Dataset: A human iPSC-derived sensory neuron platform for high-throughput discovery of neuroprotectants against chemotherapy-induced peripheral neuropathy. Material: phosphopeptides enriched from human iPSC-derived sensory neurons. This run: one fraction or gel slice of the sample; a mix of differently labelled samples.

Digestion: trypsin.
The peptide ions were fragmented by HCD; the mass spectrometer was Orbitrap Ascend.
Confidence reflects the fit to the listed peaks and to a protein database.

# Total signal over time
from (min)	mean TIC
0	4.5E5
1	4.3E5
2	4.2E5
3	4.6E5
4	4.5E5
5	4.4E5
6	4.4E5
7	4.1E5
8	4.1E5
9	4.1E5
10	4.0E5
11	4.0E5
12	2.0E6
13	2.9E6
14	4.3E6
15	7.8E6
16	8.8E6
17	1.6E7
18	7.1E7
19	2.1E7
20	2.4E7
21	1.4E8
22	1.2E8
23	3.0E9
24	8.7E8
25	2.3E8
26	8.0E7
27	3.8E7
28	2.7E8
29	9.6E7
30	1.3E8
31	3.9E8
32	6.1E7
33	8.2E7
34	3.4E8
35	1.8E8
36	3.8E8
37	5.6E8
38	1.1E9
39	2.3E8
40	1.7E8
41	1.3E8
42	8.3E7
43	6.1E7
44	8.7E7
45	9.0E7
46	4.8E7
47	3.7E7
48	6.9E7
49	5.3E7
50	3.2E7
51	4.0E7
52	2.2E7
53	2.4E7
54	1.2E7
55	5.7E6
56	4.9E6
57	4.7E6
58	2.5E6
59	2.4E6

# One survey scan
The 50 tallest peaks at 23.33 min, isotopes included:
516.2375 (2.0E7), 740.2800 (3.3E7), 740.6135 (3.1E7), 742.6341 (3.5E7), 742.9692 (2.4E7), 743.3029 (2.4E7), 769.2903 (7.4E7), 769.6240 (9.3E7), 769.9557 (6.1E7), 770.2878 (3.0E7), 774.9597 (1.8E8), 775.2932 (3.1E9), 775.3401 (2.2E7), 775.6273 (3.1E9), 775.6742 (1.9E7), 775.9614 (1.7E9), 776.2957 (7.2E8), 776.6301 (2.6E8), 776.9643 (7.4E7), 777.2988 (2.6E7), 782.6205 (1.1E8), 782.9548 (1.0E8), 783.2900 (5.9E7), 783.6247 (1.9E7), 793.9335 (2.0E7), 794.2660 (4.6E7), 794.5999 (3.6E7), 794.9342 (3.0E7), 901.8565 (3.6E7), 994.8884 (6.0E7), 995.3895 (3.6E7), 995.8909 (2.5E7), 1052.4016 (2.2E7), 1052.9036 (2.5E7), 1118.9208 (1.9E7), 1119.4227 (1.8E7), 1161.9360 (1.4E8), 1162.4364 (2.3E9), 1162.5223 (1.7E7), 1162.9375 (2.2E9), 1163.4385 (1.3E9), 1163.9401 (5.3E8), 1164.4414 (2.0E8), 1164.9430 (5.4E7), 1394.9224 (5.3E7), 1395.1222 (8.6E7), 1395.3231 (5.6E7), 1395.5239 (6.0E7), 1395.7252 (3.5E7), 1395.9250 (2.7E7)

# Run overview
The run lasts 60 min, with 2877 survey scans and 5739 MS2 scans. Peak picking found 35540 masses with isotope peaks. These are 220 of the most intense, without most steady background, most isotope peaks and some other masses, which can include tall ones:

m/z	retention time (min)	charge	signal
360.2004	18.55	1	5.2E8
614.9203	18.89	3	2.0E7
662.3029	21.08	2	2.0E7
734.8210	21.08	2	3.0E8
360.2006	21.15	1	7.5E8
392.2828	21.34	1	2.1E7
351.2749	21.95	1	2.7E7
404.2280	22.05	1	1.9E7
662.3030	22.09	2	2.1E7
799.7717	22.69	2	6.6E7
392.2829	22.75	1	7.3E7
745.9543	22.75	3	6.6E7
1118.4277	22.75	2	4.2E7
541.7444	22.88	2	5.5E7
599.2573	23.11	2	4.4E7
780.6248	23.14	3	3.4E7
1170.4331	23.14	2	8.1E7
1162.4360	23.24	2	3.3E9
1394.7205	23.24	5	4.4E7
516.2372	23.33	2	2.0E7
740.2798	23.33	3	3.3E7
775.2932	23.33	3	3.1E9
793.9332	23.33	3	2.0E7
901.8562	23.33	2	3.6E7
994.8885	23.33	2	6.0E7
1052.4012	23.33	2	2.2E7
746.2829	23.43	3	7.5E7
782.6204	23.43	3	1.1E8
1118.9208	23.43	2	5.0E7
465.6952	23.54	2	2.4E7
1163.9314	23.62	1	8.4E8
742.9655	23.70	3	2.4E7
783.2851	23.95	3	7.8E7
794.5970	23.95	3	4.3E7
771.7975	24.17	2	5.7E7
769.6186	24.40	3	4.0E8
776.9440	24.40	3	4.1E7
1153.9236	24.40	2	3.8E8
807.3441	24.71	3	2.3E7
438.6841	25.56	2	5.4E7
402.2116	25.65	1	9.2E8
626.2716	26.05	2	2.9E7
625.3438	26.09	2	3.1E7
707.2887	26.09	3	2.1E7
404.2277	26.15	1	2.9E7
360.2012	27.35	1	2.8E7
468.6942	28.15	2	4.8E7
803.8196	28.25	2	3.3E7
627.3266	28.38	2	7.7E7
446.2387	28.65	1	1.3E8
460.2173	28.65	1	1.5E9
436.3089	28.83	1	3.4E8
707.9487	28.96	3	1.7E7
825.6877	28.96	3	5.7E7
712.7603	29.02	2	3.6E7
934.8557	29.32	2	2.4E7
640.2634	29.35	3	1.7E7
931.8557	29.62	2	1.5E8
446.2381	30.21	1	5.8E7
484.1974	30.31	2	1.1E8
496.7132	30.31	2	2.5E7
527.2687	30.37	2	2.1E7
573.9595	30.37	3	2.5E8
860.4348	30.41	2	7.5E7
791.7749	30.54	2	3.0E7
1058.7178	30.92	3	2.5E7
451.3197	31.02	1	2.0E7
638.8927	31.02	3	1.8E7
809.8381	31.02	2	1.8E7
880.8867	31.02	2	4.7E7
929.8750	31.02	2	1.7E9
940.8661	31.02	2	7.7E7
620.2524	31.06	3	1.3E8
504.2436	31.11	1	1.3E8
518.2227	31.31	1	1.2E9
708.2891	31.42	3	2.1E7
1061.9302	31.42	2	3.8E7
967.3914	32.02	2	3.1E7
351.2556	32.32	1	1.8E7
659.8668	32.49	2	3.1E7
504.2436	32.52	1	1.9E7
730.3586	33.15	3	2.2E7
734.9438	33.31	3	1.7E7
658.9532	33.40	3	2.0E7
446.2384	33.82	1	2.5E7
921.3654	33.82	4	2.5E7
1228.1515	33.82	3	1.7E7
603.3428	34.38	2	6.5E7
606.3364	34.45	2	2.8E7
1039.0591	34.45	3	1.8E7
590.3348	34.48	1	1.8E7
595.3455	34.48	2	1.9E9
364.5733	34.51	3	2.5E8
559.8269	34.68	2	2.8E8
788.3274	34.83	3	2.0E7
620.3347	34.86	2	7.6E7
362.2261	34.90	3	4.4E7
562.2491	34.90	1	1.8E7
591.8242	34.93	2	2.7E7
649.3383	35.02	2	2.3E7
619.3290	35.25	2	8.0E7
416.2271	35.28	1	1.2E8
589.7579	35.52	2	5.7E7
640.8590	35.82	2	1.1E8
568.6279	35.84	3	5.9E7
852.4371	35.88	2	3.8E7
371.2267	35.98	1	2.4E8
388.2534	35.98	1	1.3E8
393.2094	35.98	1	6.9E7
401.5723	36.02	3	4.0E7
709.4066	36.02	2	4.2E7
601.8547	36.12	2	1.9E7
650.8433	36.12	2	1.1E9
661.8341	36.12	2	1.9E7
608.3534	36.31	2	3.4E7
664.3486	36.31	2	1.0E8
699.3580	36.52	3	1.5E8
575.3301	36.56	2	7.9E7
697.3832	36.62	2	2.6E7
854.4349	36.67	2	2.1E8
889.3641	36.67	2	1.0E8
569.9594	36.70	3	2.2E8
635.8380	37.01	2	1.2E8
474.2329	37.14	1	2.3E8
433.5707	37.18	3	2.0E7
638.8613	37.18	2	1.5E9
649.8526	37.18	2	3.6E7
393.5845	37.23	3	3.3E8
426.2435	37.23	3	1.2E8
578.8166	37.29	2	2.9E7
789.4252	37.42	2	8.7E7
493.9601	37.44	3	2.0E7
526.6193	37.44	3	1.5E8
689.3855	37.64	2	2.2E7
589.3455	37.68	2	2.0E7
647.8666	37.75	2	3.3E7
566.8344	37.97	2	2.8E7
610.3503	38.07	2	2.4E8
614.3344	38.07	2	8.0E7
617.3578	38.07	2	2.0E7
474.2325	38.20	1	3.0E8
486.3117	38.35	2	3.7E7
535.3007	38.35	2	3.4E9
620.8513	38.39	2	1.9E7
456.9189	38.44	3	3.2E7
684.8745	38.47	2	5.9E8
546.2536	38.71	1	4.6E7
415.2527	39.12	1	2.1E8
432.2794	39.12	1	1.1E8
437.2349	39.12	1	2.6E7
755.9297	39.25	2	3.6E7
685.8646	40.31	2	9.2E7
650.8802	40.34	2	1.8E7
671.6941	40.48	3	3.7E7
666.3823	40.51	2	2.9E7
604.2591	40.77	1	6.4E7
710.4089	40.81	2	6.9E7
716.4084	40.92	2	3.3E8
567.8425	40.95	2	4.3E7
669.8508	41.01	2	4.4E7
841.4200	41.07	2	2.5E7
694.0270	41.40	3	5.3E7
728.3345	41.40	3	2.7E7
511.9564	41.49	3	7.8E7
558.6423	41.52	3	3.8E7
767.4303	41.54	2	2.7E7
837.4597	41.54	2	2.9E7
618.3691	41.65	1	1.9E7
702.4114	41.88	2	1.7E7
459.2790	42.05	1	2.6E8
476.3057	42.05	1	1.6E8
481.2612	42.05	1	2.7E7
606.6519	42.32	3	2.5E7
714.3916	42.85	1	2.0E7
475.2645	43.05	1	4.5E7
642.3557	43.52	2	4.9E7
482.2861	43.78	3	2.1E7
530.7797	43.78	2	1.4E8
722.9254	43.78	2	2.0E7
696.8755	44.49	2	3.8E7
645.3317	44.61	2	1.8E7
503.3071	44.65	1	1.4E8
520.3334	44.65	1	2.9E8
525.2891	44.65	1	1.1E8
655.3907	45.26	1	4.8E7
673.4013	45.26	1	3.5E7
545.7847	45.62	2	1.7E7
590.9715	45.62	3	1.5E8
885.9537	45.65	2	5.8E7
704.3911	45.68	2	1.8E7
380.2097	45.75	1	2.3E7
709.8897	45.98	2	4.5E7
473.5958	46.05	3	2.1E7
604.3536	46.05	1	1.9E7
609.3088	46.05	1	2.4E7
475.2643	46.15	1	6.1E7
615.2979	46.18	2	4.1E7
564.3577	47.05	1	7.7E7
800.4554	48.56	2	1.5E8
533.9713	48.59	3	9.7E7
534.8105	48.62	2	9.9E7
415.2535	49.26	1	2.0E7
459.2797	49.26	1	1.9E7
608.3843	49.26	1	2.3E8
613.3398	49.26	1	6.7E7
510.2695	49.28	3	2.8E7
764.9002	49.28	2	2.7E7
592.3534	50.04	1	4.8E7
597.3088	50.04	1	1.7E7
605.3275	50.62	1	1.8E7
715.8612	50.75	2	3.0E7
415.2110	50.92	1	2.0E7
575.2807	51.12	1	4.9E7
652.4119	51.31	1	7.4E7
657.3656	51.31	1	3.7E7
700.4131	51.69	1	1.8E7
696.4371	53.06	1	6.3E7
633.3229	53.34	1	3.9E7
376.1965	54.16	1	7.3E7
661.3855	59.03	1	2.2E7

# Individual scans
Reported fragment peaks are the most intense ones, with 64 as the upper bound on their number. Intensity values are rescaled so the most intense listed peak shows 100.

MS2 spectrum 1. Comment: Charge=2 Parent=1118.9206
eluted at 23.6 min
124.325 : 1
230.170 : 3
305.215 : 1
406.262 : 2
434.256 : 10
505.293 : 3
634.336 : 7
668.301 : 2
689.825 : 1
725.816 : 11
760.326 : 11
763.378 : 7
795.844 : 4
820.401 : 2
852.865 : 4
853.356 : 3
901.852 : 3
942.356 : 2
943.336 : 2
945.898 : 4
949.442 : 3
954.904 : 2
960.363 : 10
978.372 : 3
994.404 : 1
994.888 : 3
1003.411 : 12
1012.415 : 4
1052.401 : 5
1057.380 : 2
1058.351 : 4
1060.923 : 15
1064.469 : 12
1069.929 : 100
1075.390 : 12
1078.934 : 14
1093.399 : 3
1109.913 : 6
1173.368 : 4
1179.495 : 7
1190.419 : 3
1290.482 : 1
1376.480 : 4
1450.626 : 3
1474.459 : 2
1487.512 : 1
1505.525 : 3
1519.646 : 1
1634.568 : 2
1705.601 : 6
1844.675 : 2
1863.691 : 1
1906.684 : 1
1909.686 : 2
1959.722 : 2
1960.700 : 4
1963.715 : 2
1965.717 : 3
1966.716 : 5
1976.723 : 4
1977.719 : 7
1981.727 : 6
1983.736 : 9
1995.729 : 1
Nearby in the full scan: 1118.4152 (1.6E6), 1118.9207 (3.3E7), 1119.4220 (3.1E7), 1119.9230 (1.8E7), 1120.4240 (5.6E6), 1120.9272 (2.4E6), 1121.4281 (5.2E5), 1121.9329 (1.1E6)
Hits:
- (+304.21)-EAEEGEDDRDS(+79.97)ANGEDD 99%
Source protein: Heterogeneous nuclear ribonucleoproteins C1/C2 (HNRNPC, P07910)
Assigned peaks:
  305.215 tag ion
  406.262 a1
  434.256 b1
  505.293 b2
  634.336 b3
  668.301 b9^2
  725.816 b10^2
  760.326 b11-98^2
  763.378 b4
  795.844 b12-98^2
  820.401 b5
  852.865 b13-98^2
  901.852 b13^2
  945.898 b15-98^2
  949.442 b6
  960.363 y9-98
  994.888 b15^2
  1003.411 b16-98^2
  1052.401 b16^2
  1064.469 b7
  1069.929 parent-98^2
  1075.390 y10-98
  1109.913 parent-18^2
  1173.368 y10
  1179.495 b8
  1190.419 y11-98
  1376.480 y13-98
  1450.626 b10
  1474.459 y13
  1505.525 y14-98
  1519.646 b11-98
  1634.568 y15-98
  1705.601 y16-98

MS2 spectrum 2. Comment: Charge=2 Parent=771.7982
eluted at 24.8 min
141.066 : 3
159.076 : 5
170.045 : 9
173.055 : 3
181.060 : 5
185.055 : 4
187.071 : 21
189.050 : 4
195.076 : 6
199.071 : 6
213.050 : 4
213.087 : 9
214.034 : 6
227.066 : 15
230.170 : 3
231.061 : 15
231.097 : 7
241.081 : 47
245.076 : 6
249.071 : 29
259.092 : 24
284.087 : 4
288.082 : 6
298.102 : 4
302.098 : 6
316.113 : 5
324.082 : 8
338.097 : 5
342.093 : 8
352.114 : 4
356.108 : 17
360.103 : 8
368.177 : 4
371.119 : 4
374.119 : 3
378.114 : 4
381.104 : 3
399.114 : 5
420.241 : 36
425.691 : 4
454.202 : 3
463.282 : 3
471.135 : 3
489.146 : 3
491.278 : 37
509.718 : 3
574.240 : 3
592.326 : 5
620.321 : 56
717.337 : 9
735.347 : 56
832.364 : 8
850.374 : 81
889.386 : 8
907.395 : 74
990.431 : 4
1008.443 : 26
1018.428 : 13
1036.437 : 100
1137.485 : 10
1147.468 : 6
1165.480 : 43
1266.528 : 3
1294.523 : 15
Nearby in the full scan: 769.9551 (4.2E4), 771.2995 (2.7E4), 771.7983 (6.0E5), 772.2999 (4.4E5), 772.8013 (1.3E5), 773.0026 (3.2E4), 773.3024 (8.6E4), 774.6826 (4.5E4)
Hits:
- (+304.21)-DAEDDGEEEDD 99%
Source protein: Acidic leucine-rich nuclear phosphoprotein 32 family member E (ANP32E, Q9BTT0)
Assigned peaks:
  159.076 internal GE-28
  173.055 internal DG
  187.071 internal GE
  227.066 internal ED-18
  231.061 y2-18
  231.097 internal EE-28
  241.081 internal EE-18
  245.076 internal ED
  249.071 y2
  259.092 internal EE
  284.087 internal DGE-18
  288.082 internal DDG
  298.102 internal AED-18
  302.098 internal DGE
  316.113 internal AED
  356.108 internal EED-18
  360.103 y3-18
  374.119 internal EED
  378.114 y3
  420.241 b1
  463.282 a2
  489.146 y4-18
  491.278 b2
  592.326 a3
  620.321 b3
  717.337 b4-18
  735.347 b4
  832.364 b5-18
  850.374 b5
  889.386 b6-18
  907.395 b6
  1008.443 a7
  1018.428 b7-18
  1036.437 b7
  1137.485 a8
  1147.468 b8-18
  1165.480 b8
  1266.528 a9
  1294.523 b9

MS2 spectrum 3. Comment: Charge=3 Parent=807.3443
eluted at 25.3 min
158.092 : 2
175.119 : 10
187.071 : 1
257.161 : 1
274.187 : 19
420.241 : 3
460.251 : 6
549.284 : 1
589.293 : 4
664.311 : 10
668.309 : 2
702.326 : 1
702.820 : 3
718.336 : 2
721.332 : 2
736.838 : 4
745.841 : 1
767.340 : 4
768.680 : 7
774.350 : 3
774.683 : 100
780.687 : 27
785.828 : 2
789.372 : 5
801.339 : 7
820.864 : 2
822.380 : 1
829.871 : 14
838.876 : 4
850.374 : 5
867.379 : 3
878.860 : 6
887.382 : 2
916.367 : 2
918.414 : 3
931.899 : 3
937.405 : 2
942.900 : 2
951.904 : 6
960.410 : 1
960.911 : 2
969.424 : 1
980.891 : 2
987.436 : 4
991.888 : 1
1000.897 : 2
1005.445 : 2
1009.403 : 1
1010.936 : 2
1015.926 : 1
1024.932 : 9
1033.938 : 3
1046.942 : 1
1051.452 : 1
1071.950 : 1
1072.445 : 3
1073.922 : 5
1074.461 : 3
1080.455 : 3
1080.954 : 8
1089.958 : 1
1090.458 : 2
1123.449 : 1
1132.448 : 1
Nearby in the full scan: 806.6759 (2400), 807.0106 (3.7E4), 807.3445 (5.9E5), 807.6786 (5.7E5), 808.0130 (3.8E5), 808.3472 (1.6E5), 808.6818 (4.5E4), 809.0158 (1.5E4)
Hits:
- (+304.21)-DEDGESGGQRS(+79.97)EAEEGEVR 95%
- (+304.21)-DEDGES(+79.97)GGQRSEAEEGEVR 5%
Positional isomers that this scan does not fully resolve.
Source protein: Band 4.1-like protein 1 (EPB41L1, Q9H4G0)
Assigned peaks under the best match:
  158.092 y1-17
  175.119 y1
  187.071 internal GE
  257.161 y2-17
  274.187 y2
  420.241 b1
  460.251 y4
  549.284 b2
  589.293 y5
  664.311 b3
  668.309 b10^2
  702.820 b11-98^2
  718.336 y6
  721.332 b4
  736.838 y14-98^2
  767.340 b12-98^2
  774.683 parent-98^3
  785.828 y14^2
  789.372 y7
  801.339 parent-18^3
  822.380 a5
  829.871 y16-98^2
  850.374 b5
  867.379 b14-98^2
  878.860 y16^2
  887.382 y17-98^2
  916.367 b14^2
  918.414 y8
  931.899 b15-98^2
  937.405 b6
  951.904 y18-98^2
  960.410 b16-98^2
  960.911 b16-98^2 13C
  980.891 b15^2
  987.436 y9-98
  991.888 y18-18^2
  1000.897 y18^2
  1009.403 b16^2
  1024.932 b17-98^2
  1051.452 b8
  1073.922 b17^2
  1074.461 b18-98^2
  1123.449 b18^2

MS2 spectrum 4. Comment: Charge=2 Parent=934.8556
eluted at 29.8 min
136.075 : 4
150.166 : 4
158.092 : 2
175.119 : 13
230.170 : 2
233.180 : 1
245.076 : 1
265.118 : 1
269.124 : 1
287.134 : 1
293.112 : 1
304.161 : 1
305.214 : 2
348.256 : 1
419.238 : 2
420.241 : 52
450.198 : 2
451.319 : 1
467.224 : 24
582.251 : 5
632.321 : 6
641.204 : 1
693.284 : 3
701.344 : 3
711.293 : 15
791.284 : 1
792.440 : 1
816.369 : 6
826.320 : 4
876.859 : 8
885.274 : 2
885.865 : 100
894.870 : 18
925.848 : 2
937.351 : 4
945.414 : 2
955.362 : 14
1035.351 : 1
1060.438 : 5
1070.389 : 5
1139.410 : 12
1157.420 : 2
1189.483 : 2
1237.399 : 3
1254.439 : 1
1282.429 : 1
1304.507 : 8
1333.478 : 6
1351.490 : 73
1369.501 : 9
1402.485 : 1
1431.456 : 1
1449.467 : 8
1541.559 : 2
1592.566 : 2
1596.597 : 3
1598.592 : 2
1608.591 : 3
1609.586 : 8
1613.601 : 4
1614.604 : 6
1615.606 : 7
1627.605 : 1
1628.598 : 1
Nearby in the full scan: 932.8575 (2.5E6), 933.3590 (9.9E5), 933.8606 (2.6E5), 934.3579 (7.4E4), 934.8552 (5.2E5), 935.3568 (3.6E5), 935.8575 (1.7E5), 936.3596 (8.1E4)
Hits:
- (+304.21)-DPDS(+79.97)DEDEDYER 99%
Source protein: Splicing factor 45 (RBM17, Q96I25)
Assigned peaks:
  136.075 Y immonium
  158.092 y1-17
  175.119 y1
  245.076 internal DE
  265.118 internal YE-28
  287.134 y2-17
  293.112 internal YE
  304.161 y2
  305.214 tag ion
  420.241 b1
  450.198 y3-17
  467.224 y3
  582.251 y4
  632.321 b3
  693.284 y5-18
  701.344 b4-98
  711.293 y5
  816.369 b5-98
  826.320 y6
  885.865 parent-98^2
  925.848 parent-18^2
  937.351 y7-18
  945.414 b6-98
  955.362 y7
  1060.438 b7-98
  1070.389 y8
  1139.410 y9-98
  1189.483 b8-98
  1254.439 y10-98
  1304.507 b9-98
  1351.490 y11-98
  1402.485 b9
  1431.456 y11-18
  1449.467 y11

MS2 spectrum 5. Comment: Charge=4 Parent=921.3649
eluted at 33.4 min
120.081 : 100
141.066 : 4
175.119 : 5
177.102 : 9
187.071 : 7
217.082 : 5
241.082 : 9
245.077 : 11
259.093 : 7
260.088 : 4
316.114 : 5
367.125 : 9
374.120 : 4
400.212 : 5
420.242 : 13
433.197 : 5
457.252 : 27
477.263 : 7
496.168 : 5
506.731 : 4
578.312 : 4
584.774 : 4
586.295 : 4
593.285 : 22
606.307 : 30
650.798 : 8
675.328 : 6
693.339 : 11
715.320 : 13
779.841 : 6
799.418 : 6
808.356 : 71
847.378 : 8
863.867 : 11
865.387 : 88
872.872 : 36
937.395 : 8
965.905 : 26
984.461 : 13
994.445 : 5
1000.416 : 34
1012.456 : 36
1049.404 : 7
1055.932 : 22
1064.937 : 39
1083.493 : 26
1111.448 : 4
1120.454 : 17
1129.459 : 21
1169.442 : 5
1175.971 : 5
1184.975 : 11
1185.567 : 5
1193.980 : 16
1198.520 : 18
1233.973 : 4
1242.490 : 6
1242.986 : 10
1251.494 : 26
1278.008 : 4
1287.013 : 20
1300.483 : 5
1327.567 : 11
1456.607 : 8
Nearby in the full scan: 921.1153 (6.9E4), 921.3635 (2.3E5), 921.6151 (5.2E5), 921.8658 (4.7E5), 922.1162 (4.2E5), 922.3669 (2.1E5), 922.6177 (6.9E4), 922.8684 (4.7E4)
Hits:
- (+304.21)-DGESDGFADEEES(+79.97)GEEGEEDQEEGREPGAGR 99%
Source protein: Nestin (NES, P48681)
Assigned peaks:
  120.081 F immonium
  175.119 y1
  187.071 internal GE
  217.082 internal ES
  241.082 internal EE-18
  245.077 internal DE
  259.093 internal EE
  260.088 internal SDG
  316.114 internal ADE
  374.120 internal DEE
  400.212 y8^2
  420.242 b1
  457.252 y5
  477.263 b2
  578.312 a3
  584.774 y11-17^2
  586.295 y6
  593.285 y11^2
  606.307 b3
  650.798 y12^2
  675.328 b4-18
  693.339 b4
  715.320 y13^2
  779.841 y14^2
  799.418 y8
  847.378 b6-18
  863.867 y16-18^2
  865.387 b6
  872.872 y16^2
  937.395 y17^2
  965.905 y18^2
  984.461 a7
  994.445 b7-18
  1000.416 y19-98^2
  1012.456 b7
  1049.404 y19^2
  1064.937 y20-98^2
  1083.493 b8
  1129.459 y21-98^2
  1169.442 y21-18^2
  1185.567 y11
  1193.980 y22-98^2
  1198.520 b9
  1233.973 y22-18^2
  1251.494 y23-98^2
  1287.013 y24-98^2
  1300.483 y23^2
  1327.567 b10
  1456.607 b11

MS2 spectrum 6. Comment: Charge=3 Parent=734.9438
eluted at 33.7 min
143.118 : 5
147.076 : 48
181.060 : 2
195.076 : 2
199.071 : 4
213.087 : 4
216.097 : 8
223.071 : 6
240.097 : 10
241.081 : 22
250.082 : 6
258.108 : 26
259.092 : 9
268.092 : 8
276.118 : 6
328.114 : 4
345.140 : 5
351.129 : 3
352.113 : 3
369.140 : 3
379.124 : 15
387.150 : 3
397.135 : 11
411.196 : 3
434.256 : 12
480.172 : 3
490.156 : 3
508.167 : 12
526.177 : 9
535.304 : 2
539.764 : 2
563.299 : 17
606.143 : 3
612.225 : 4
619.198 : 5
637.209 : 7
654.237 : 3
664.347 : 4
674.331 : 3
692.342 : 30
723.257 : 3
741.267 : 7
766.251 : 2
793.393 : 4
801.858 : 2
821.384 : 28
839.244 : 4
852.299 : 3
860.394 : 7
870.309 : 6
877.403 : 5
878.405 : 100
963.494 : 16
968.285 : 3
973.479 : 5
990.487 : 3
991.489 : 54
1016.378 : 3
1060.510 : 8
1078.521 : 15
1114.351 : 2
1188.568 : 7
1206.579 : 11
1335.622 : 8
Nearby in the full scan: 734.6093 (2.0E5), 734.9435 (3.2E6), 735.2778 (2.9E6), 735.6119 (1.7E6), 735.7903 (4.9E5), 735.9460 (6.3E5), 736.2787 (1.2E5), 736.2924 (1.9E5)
Hits:
- (+304.21)-EEEEGISQES(+79.97)S(+79.97)EEEQ 99%
Source protein: High mobility group protein HMG-I/HMG-Y (HMGA1, P17096)
Assigned peaks:
  147.076 y1
  216.097 internal SQ
  258.108 y2-18
  259.092 y2-17
  276.118 y2
  345.140 internal SQE
  387.150 y3-18
  434.256 b1
  535.304 a2
  563.299 b2
  664.347 a3
  674.331 b3-18
  692.342 b3
  793.393 a4
  821.384 b4
  860.394 b5-18
  878.405 b5
  963.494 a6
  973.479 b6-18
  991.489 b6
  1060.510 b7-18
  1078.521 b7
  1114.351 y9-98
  1188.568 b8-18
  1206.579 b8
  1335.622 b9

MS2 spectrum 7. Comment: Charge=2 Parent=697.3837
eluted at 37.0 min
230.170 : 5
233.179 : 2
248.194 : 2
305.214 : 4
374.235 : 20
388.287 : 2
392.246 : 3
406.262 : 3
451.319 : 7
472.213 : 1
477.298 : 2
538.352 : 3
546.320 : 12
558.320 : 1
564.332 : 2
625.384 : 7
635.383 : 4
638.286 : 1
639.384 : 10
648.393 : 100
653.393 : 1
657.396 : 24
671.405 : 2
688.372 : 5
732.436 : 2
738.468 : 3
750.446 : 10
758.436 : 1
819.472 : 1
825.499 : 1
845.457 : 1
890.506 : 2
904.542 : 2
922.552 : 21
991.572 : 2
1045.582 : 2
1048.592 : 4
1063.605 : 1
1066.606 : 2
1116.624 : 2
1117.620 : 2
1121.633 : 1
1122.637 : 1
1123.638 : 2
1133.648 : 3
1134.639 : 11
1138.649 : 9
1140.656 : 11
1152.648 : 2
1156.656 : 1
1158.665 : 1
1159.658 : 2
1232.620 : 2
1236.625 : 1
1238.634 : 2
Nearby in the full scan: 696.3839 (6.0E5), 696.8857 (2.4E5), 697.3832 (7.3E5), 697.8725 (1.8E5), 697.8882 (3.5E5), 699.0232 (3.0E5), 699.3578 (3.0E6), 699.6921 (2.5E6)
Hits:
- (+304.21)-S(+79.97)PSLSSK(+304.21) 99%
Source protein: Serine/arginine repetitive matrix protein 1 (SRRM1, Q8IYB3) (or a close relative)
Assigned peaks:
  305.214 tag ion
  451.319 y1
  472.213 b1
  538.352 y2
  558.320 b3-98
  625.384 y3
  638.286 b3-18
  648.393 parent-98^2
  671.405 b4-98
  688.372 parent-18^2
  738.468 y4
  758.436 b5-98
  825.499 y5
  904.542 y6-18
  922.552 y6

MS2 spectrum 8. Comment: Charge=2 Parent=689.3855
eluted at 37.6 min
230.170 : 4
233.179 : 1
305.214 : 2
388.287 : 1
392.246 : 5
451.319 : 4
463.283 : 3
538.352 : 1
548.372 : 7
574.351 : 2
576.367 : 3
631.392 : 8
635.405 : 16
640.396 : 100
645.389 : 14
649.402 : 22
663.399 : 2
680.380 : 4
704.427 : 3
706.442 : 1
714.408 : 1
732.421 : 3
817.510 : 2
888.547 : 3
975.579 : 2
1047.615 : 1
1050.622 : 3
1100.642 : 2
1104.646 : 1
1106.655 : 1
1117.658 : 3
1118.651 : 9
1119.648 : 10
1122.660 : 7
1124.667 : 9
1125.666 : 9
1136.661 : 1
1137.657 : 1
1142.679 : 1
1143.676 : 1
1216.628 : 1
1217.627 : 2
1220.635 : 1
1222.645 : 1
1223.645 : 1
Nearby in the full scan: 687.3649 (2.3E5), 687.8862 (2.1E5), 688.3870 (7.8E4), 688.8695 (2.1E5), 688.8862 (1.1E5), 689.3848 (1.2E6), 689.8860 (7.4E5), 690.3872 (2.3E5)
Hits:
- (+304.21)-SALS(+79.97)PSK(+304.21) 99%
Source protein: E3 SUMO-protein ligase RanBP2 (RANBP2, P49792) (or a close relative)
Assigned peaks:
  305.214 tag ion
  392.246 b1
  451.319 y1
  463.283 b2
  538.352 y2
  548.372 a3
  576.367 b3
  635.405 y3
  640.396 parent-98^2
  645.389 b4-98
  680.380 parent-18^2
  704.427 y4-98
  817.510 y5-98
  888.547 y6-98

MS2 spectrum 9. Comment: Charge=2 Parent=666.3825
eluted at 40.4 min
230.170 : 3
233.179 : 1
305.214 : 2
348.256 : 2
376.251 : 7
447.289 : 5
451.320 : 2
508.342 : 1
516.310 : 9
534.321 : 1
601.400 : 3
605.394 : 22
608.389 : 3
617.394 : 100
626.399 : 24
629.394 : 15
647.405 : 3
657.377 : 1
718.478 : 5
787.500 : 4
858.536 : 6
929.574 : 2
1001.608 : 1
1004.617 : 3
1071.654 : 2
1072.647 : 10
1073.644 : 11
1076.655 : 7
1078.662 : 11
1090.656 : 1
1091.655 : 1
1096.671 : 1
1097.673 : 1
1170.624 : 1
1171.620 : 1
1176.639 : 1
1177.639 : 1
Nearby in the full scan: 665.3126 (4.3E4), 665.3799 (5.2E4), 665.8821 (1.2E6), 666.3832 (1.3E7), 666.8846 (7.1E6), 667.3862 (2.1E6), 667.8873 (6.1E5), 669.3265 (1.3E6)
Hits:
- (+304.21)-AAS(+79.97)LPGK(+304.21) 99%
Source protein: Transmembrane protein 131 (TMEM131, Q92545)
Assigned peaks:
  305.214 tag ion
  348.256 a1
  376.251 b1
  447.289 b2
  451.320 y1
  508.342 y2
  516.310 b3-98
  605.394 y3
  617.394 parent-98^2
  629.394 b4-98
  657.377 parent-18^2
  718.478 y4
  787.500 y5-98
  858.536 y6-98

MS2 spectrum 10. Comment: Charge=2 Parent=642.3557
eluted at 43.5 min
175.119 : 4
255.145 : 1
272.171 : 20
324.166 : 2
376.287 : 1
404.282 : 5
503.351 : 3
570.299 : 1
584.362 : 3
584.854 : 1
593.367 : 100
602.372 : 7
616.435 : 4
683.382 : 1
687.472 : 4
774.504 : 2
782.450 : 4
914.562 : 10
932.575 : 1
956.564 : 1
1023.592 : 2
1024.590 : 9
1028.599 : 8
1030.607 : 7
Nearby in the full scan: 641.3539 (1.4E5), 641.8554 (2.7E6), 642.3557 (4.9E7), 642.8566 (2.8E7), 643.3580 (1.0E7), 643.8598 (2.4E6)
Hits:
- (+304.21)-VVLASAS(+79.97)PR 99%
Source protein: Probable bifunctional dTTP/UTP pyrophosphatase/methyltransferase protein (ASMTL, O95671)
Assigned peaks:
  175.119 y1
  255.145 y2-17
  272.171 y2
  376.287 a1
  404.282 b1
  503.351 b2
  570.299 y6-98
  593.367 parent-98^2
  616.435 b3
  683.382 y7-98
  687.472 b4
  774.504 b5
  782.450 y8-98
  914.562 b7-98

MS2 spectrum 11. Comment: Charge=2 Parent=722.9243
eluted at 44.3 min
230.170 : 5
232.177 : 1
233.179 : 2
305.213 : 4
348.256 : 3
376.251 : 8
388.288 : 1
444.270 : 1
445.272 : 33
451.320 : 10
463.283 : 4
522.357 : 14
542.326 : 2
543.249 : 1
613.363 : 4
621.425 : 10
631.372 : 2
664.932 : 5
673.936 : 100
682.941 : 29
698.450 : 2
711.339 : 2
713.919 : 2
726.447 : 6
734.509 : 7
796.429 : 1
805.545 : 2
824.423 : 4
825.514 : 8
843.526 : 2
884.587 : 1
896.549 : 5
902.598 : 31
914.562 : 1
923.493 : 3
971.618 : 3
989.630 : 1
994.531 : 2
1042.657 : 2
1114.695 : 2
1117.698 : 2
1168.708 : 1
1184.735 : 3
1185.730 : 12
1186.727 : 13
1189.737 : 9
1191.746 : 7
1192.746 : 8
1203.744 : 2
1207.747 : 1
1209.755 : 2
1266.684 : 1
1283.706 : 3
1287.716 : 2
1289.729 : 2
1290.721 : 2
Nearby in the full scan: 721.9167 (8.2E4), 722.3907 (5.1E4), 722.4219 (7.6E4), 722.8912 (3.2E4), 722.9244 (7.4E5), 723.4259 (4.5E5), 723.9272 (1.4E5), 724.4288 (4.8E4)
Hits:
- (+304.21)-AS(+79.97)PALVAK(+304.21) 99%
Source protein: Signal transducing adapter molecule 1 (STAM, Q92783)
Assigned peaks:
  305.213 tag ion
  348.256 a1
  376.251 b1
  445.272 b2-98
  451.320 y1
  522.357 y2
  542.326 b3-98
  543.249 b2
  613.363 b4-98
  621.425 y3
  673.936 parent-98^2
  711.339 b4
  713.919 parent-18^2
  726.447 b5-98
  734.509 y4
  796.429 a5
  805.545 y5
  824.423 b5
  825.514 b6-98
  896.549 b7-98
  902.598 y6
  923.493 b6
  971.618 y7-98
  994.531 b7

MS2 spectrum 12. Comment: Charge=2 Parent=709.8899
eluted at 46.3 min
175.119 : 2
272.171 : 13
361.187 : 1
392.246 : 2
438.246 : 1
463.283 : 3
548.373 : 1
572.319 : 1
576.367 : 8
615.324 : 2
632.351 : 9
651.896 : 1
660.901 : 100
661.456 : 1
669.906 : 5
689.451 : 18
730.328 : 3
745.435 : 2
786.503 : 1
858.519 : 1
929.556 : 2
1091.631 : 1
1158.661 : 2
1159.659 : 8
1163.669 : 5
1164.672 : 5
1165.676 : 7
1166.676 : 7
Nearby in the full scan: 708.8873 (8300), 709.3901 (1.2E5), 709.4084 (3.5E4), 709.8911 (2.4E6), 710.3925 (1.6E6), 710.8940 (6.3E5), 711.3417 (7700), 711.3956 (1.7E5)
Hits:
- (+304.21)-SALLPPPS(+79.97)PR 99%
Source protein: Striated muscle preferentially expressed protein kinase (SPEG, Q15772)
Assigned peaks:
  175.119 y1
  272.171 y2
  392.246 b1
  438.246 y4-98
  463.283 b2
  548.373 a3
  576.367 b3
  632.351 y6-98
  660.901 parent-98^2
  661.456 a4
  689.451 b4
  730.328 y6
  745.435 y7-98
  786.503 b5
  858.519 y8-98
  929.556 y9-98

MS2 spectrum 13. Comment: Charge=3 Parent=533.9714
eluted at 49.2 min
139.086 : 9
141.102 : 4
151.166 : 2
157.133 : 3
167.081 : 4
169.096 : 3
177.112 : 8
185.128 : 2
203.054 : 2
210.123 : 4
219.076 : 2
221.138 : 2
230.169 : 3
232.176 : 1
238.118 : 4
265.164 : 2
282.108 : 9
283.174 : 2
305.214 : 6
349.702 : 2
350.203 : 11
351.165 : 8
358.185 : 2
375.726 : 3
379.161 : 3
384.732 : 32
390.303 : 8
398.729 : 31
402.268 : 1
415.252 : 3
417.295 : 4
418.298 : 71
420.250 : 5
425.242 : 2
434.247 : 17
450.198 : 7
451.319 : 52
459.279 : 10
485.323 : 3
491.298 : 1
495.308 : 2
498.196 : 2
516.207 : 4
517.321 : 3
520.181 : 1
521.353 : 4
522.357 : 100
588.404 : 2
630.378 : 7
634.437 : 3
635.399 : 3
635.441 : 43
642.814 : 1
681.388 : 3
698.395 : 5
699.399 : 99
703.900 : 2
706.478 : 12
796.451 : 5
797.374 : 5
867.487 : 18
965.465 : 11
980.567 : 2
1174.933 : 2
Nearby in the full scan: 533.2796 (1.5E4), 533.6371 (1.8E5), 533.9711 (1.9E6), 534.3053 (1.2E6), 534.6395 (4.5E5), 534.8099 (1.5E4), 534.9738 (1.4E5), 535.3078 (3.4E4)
Hits:
- (+304.21)-LPDS(+79.97)PALAK(+304.21) 99%
Source protein: Stromal interaction molecule 1 (STIM1, Q13586)
Assigned peaks:
  141.102 internal PA-28
  157.133 internal AL-28
  169.096 internal PA
  185.128 internal AL
  305.214 tag ion
  390.303 a1
  402.268 y5^2
  418.298 b1
  451.319 y1
  522.357 y2
  630.378 b3
  635.441 y3
  699.399 b4-98
  706.478 y4
  796.451 b5-98
  797.374 b4
  867.487 b6-98
  965.465 b6
  980.567 b7-98

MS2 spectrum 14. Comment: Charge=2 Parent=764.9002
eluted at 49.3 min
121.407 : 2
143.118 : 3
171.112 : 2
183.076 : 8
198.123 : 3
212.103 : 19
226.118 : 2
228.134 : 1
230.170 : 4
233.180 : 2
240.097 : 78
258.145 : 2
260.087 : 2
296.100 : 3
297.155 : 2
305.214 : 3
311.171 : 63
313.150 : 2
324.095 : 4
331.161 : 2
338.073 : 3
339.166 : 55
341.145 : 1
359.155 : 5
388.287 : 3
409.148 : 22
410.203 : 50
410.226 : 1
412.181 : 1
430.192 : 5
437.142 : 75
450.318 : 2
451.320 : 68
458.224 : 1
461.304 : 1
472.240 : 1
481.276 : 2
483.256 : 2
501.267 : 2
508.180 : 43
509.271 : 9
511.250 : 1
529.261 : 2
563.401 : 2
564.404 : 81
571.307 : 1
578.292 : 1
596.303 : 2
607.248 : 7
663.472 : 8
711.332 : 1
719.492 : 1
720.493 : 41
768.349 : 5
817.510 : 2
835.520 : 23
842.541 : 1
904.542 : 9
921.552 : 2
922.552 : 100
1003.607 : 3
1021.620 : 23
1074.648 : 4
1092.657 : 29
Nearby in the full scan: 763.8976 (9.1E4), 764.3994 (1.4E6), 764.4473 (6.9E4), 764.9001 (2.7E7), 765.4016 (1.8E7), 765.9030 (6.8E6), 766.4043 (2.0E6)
Hits:
- (+42.01)-AS(+79.97)GVAVSDGVIK(+304.21) 99%
Source protein: Cofilin-1 (CFL1, P23528)
Assigned peaks:
  143.118 internal VA-28
  171.112 internal VA
  183.076 b2-98
  228.134 internal GVA
  240.097 b3-98
  258.145 internal AVS
  260.087 internal SDG
  305.214 tag ion
  324.095 internal S(+79.97)GV
  338.073 b3
  339.166 b4-98
  359.155 internal VSDG
  409.148 a4
  410.203 b5-98
  437.142 b4
  451.320 y1
  508.180 b5
  509.271 b6-98
  564.404 y2
  596.303 b7-98
  607.248 b6
  663.472 y3
  711.332 b8-98
  720.493 y4
  768.349 b9-98
  817.510 y5-18
  835.520 y5
  904.542 y6-18
  922.552 y6
  1003.607 y7-18
  1021.620 y7
  1074.648 y8-18
  1092.657 y8

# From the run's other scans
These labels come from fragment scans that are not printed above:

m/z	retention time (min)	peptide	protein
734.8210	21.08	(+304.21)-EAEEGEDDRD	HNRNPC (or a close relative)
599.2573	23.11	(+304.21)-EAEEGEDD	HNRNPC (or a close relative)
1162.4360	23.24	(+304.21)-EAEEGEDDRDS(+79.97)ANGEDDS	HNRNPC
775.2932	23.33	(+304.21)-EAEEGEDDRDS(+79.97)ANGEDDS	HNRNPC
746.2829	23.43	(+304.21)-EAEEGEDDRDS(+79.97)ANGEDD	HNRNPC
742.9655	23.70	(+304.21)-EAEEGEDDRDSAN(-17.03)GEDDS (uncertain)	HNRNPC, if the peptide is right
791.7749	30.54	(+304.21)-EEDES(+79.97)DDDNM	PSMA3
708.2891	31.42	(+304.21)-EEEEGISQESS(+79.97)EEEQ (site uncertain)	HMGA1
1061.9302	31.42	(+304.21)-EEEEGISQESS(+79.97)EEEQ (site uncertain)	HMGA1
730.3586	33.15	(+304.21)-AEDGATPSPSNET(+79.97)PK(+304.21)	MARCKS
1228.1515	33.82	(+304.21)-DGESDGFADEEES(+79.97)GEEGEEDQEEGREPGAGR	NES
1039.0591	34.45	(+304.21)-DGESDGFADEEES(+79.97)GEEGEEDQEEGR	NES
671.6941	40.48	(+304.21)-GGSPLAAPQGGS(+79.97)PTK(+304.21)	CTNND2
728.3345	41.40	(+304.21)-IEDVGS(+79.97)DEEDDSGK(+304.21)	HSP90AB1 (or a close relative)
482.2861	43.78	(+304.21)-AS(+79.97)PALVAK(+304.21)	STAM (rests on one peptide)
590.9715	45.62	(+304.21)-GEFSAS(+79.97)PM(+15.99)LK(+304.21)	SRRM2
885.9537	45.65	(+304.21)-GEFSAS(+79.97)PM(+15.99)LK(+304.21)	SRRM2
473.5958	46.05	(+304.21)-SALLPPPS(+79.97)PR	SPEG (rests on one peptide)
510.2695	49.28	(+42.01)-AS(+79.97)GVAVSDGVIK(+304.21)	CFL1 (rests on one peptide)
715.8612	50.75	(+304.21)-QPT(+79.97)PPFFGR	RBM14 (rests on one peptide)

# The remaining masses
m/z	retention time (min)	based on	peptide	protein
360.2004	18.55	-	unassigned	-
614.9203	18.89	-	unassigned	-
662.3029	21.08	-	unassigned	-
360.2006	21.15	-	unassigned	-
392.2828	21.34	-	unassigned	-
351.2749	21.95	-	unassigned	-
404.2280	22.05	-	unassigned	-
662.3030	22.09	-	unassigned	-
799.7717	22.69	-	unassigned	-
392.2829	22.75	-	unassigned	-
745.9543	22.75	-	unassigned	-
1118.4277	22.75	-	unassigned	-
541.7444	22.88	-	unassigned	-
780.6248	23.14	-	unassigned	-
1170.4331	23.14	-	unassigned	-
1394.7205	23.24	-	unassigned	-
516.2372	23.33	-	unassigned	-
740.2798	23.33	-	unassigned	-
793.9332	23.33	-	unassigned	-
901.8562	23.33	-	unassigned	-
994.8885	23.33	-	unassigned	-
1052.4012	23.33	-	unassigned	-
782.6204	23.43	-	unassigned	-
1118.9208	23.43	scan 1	(+304.21)-EAEEGEDDRDS(+79.97)ANGEDD	HNRNPC
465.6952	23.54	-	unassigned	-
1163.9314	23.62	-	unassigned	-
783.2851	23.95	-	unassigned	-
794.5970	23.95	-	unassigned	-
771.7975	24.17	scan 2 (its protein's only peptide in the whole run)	(+304.21)-DAEDDGEEEDD	ANP32E (rests on one peptide)
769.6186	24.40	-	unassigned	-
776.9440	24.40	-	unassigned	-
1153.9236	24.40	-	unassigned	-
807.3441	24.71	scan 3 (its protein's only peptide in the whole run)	(+304.21)-DEDGESGGQRS(+79.97)EAEEGEVR (site uncertain)	EPB41L1 (rests on one peptide)
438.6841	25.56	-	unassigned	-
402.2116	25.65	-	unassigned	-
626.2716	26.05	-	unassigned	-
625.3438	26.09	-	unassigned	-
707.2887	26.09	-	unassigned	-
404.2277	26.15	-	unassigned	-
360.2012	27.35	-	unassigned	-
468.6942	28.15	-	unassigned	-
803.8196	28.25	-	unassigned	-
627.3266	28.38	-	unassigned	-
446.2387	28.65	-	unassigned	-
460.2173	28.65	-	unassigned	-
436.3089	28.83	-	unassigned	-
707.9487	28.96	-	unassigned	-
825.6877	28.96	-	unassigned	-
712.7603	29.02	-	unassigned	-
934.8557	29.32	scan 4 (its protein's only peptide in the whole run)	(+304.21)-DPDS(+79.97)DEDEDYER	RBM17 (rests on one peptide)
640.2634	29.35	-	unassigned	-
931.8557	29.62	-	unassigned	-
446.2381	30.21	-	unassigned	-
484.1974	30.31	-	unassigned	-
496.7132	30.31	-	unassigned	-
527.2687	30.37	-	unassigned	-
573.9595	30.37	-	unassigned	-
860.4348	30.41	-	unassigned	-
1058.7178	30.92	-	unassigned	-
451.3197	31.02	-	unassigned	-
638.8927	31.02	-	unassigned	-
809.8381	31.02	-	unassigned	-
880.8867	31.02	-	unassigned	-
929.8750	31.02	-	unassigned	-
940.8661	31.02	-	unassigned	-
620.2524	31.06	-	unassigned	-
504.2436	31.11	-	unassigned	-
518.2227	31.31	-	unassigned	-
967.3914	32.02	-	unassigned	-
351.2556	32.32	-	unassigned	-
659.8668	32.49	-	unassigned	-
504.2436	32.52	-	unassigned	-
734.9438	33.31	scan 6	(+304.21)-EEEEGISQES(+79.97)S(+79.97)EEEQ	HMGA1
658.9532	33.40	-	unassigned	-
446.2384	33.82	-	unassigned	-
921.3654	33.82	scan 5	(+304.21)-DGESDGFADEEES(+79.97)GEEGEEDQEEGREPGAGR	NES
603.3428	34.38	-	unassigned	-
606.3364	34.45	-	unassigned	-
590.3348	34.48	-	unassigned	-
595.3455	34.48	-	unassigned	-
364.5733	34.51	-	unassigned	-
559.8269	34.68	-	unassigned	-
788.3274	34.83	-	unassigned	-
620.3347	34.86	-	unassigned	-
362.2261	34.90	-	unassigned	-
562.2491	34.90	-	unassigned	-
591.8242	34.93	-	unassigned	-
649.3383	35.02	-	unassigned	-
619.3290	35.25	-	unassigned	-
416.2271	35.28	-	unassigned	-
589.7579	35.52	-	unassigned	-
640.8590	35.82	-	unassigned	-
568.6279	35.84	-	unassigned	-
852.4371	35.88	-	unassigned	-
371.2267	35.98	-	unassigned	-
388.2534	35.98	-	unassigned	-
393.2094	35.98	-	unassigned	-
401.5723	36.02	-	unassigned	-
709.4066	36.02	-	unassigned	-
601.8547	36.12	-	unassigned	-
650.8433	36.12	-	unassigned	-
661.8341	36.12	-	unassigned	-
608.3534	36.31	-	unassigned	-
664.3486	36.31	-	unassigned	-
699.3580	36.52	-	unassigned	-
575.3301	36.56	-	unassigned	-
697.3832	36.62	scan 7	(+304.21)-S(+79.97)PSLSSK(+304.21)	SRRM1 (or a close relative)
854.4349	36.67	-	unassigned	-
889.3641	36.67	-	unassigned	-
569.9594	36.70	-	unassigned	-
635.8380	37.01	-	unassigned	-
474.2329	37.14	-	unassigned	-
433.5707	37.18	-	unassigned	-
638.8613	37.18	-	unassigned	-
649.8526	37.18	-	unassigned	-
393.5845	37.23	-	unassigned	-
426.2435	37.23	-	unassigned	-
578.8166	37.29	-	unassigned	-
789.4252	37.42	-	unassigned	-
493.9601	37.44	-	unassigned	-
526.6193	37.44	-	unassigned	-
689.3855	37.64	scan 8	(+304.21)-SALS(+79.97)PSK(+304.21)	RANBP2 (or a close relative)
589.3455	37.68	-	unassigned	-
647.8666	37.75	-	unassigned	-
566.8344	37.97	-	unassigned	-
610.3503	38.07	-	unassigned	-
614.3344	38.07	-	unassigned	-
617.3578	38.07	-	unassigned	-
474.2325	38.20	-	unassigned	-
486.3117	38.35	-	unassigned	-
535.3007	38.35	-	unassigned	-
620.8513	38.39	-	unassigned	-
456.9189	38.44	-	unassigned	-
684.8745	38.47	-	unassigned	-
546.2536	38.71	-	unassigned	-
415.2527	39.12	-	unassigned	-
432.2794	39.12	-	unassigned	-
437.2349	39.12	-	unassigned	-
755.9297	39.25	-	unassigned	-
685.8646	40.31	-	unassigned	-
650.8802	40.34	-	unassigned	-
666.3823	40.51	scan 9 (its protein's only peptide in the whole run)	(+304.21)-AAS(+79.97)LPGK(+304.21)	TMEM131 (rests on one peptide)
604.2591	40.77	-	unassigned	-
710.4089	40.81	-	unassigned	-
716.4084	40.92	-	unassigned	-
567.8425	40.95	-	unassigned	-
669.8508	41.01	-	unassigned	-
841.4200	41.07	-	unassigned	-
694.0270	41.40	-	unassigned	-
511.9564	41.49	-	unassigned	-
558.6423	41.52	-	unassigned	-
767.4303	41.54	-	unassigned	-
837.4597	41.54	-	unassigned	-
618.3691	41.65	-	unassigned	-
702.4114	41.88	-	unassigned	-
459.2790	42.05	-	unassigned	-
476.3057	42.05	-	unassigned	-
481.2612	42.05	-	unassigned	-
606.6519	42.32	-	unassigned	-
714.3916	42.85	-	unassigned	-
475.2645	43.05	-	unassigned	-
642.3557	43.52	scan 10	(+304.21)-VVLASAS(+79.97)PR	ASMTL
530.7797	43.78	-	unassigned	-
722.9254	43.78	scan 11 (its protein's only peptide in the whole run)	(+304.21)-AS(+79.97)PALVAK(+304.21)	STAM (rests on one peptide)
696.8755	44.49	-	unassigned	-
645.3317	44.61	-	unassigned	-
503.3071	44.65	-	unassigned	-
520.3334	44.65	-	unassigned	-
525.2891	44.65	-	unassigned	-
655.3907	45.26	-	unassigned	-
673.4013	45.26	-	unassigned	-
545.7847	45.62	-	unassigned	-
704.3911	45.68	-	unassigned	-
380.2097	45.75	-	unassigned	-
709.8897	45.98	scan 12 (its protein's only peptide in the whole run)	(+304.21)-SALLPPPS(+79.97)PR	SPEG (rests on one peptide)
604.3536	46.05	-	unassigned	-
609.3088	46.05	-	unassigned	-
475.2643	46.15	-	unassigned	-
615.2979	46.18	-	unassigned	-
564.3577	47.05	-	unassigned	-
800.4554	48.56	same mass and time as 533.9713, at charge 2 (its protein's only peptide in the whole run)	(+304.21)-LPDS(+79.97)PALAK(+304.21)	STIM1 (rests on one peptide)
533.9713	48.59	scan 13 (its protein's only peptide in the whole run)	(+304.21)-LPDS(+79.97)PALAK(+304.21)	STIM1 (rests on one peptide)
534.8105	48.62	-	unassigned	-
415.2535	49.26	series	probably a PEG-type polymer or detergent, one of a series 44.026 Da apart in neutral mass	-
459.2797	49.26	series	probably a PEG-type polymer or detergent, one of a series 44.026 Da apart in neutral mass	-
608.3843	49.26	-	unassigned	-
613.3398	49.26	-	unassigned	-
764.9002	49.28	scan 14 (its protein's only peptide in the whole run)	(+42.01)-AS(+79.97)GVAVSDGVIK(+304.21)	CFL1 (rests on one peptide)
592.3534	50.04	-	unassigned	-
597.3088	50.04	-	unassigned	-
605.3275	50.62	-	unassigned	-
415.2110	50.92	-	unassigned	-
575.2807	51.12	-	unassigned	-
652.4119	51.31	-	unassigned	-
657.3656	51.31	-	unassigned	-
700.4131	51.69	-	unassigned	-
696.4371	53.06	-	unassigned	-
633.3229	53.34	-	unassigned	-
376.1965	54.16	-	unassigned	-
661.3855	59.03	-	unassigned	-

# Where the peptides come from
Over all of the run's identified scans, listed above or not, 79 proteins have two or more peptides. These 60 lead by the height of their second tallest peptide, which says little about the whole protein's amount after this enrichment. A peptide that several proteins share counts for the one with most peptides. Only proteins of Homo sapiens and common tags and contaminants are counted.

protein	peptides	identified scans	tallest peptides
Heterogeneous nuclear ribonucleoproteins C1/C2 (HNRNPC, P07910)	7	111	3.1E9 3.0E8 7.5E7
Nestin (NES, P48681)	4	19	2.5E7 1.8E7 6.5E5
Electrogenic sodium bicarbonate cotransporter 1 (SLC4A4, Q9Y6R1)	2	13	6.8E6 6.8E6
Insulin receptor substrate 2 (IRS2, Q9Y4H2)	2	7	1.2E7 5.1E6
Microtubule-associated protein 2 (MAP2, P11137)	2	3	5.1E6 4.9E6
Serine/arginine repetitive matrix protein 2 (SRRM2, Q9UQ35)	14	36	5.8E7 3.8E6 6.9E5
MARCKS-related protein (MARCKSL1, P49006)	4	11	6.7E6 3.6E6 3.3E6
Bcl-2-associated transcription factor 1 (BCLAF1, Q9NYF8)	5	11	1.2E7 2.7E6 1.8E6
Glial fibrillary acidic protein (GFAP, P14136)	5	10	1.1E7 2.7E6 5.0E5
Tight junction protein 1 (TJP1, Q07157)	2	2	1.5E7 2.4E6
Oxysterol-binding protein-related protein 5 (OSBPL5, Q9H0X9)	2	5	2.9E6 2.2E6
Microtubule-associated protein 4 (MAP4, P27816)	3	3	2.2E6 2.1E6 0
Microtubule-associated protein 1B (MAP1B, P46821)	13	16	9.9E6 1.3E6 5.6E5
Vimentin (VIM, P08670)	5	9	3.2E6 1.3E6 5.2E5
High mobility group protein HMG-I/HMG-Y (HMGA1, P17096)	2	8	3.8E7 1.2E6
Rho guanine nucleotide exchange factor 26 (ARHGEF26, Q96DR7)	3	6	8.1E6 1.2E6 2.6E5
Thyroid hormone receptor-associated protein 3 (THRAP3, Q9Y2W1)	3	3	3.0E6 1.2E6 3.8E5
Proteasome subunit alpha type-3 (PSMA3, P25788)	3	6	3.0E7 9.7E5 9.4E5
Gamma-adducin (ADD3, Q9UEY8)	2	2	9.5E5 9.4E5
Catenin delta-2 (CTNND2, Q9UQB3)	4	8	3.7E7 8.7E5 2.8E5
Myristoylated alanine-rich C-kinase substrate (MARCKS, P29966)	3	6	2.2E7 6.7E5 2.7E5
Excitatory amino acid transporter 1 (SLC1A3, P43003)	2	4	1.4E6 6.7E5
Dihydropyrimidinase-related protein 2 (DPYSL2, Q16555)	2	4	1.5E6 6.6E5
Paralemmin-1 (PALM, O75781)	2	2	1.4E6 6.5E5
Zinc finger CCCH domain-containing protein 13 (ZC3H13, Q5T200)	2	3	9.3E5 6.0E5
Hepatic and glial cell adhesion molecule (HEPACAM, Q14CZ8)	4	5	1.3E6 5.2E5 2.0E5
LEM domain-containing protein 2 (LEMD2, Q8NC56)	2	2	1.0E6 4.8E5
Hepatoma-derived growth factor (HDGF, P51858)	2	5	1.9E6 4.5E5
Protein scribble homolog (SCRIB, Q14160)	2	4	5.4E6 4.0E5
Catenin delta-1 (CTNND1, O60716)	2	2	3.9E5 3.5E5
Prelamin-A/C (LMNA, P02545)	2	5	8.0E5 3.2E5
Monocarboxylate transporter 1 (SLC16A1, P53985)	2	3	4.3E5 3.2E5
Neuroblast differentiation-associated protein AHNAK (AHNAK, Q09666)	2	2	6.2E5 3.2E5
Disintegrin and metalloproteinase domain-containing protein 17 (ADAM17, P78536)	2	3	2.4E6 2.8E5
Apoptotic chromatin condensation inducer in the nucleus (ACIN1, Q9UKV3)	2	2	6.8E5 2.8E5
Biorientation of chromosomes in cell division protein 1-like 1 (BOD1L1, Q8NFC6)	2	4	7.6E6 2.7E5
Eukaryotic translation initiation factor 2-alpha kinase 3 (EIF2AK3, Q9NZJ5)	2	2	4.2E5 2.7E5
Eukaryotic translation initiation factor 3 subunit C-like protein (EIF3CL, B5ME19) (or a close relative)	2	2	6.3E5 2.5E5
Probable bifunctional dTTP/UTP pyrophosphatase/methyltransferase protein (ASMTL, O95671)	2	8	4.9E7 2.4E5
Inactive tyrosine-protein kinase PEAK1 (PEAK1, Q9H792)	2	2	5.4E5 2.3E5
Actin, cytoplasmic 2 (ACTG1, P63261) (or a close relative)	2	2	4.5E5 2.2E5
Serine/arginine-rich splicing factor 9 (SRSF9, Q13242)	2	2	6.2E6 1.9E5
AF4/FMR2 family member 4 (AFF4, Q9UHB7)	2	2	2.0E6 1.7E5
Splicing factor U2AF 65 kDa subunit (U2AF2, P26368)	2	2	2.1E5 1.6E5
Microtubule-associated protein 1A (MAP1A, P78559)	2	2	4.9E5 1.4E5
Fatty acid synthase (FASN, P49327)	2	3	6.8E5 1.3E5
Cyclin-dependent kinase 12 (CDK12, Q9NYV4)	3	5	4.3E6 1.2E5 0
RNA-binding motif protein, X chromosome (RBMX, P38159)	3	4	7.3E5 1.2E5 0
Lamina-associated polypeptide 2, isoforms beta/gamma (TMPO, P42167)	2	2	1.0E6 1.0E5
Apical junction component 1 homolog (AJM1, C9J069)	2	2	9.7E5 9.8E4
Zinc finger Ran-binding domain-containing protein 2 (ZRANB2, O95218)	2	3	4.0E6 8.1E4
YTH domain-containing protein 1 (YTHDC1, Q96MU7)	2	2	3.3E5 6.3E4
Nuclear factor 1 B-type (NFIB, O00712)	2	7	2.9E5 2.9E4
Zinc finger CCCH domain-containing protein 18 (ZC3H18, Q86VM9)	3	9	6.5E6 0 0
Heat shock protein HSP 90-beta (HSP90AB1, P08238) (or a close relative)	2	7	2.7E7 0
Isoform 2 of RNA-binding protein with serine-rich domain 1 (RNPS1, Q15287-2) (or a close relative)	2	6	2.3E6 0
Cdc42 effector protein 4 (CDC42EP4, Q9H3Q1)	2	5	0 0
Echinoderm microtubule-associated protein-like 3 (EML3, Q32P44)	2	5	1.6E6 0
Microtubule-associated protein tau (MAPT, P10636)	2	4	0 0
MICOS complex subunit MIC60 (IMMT, Q16891)	2	4	2.9E5 0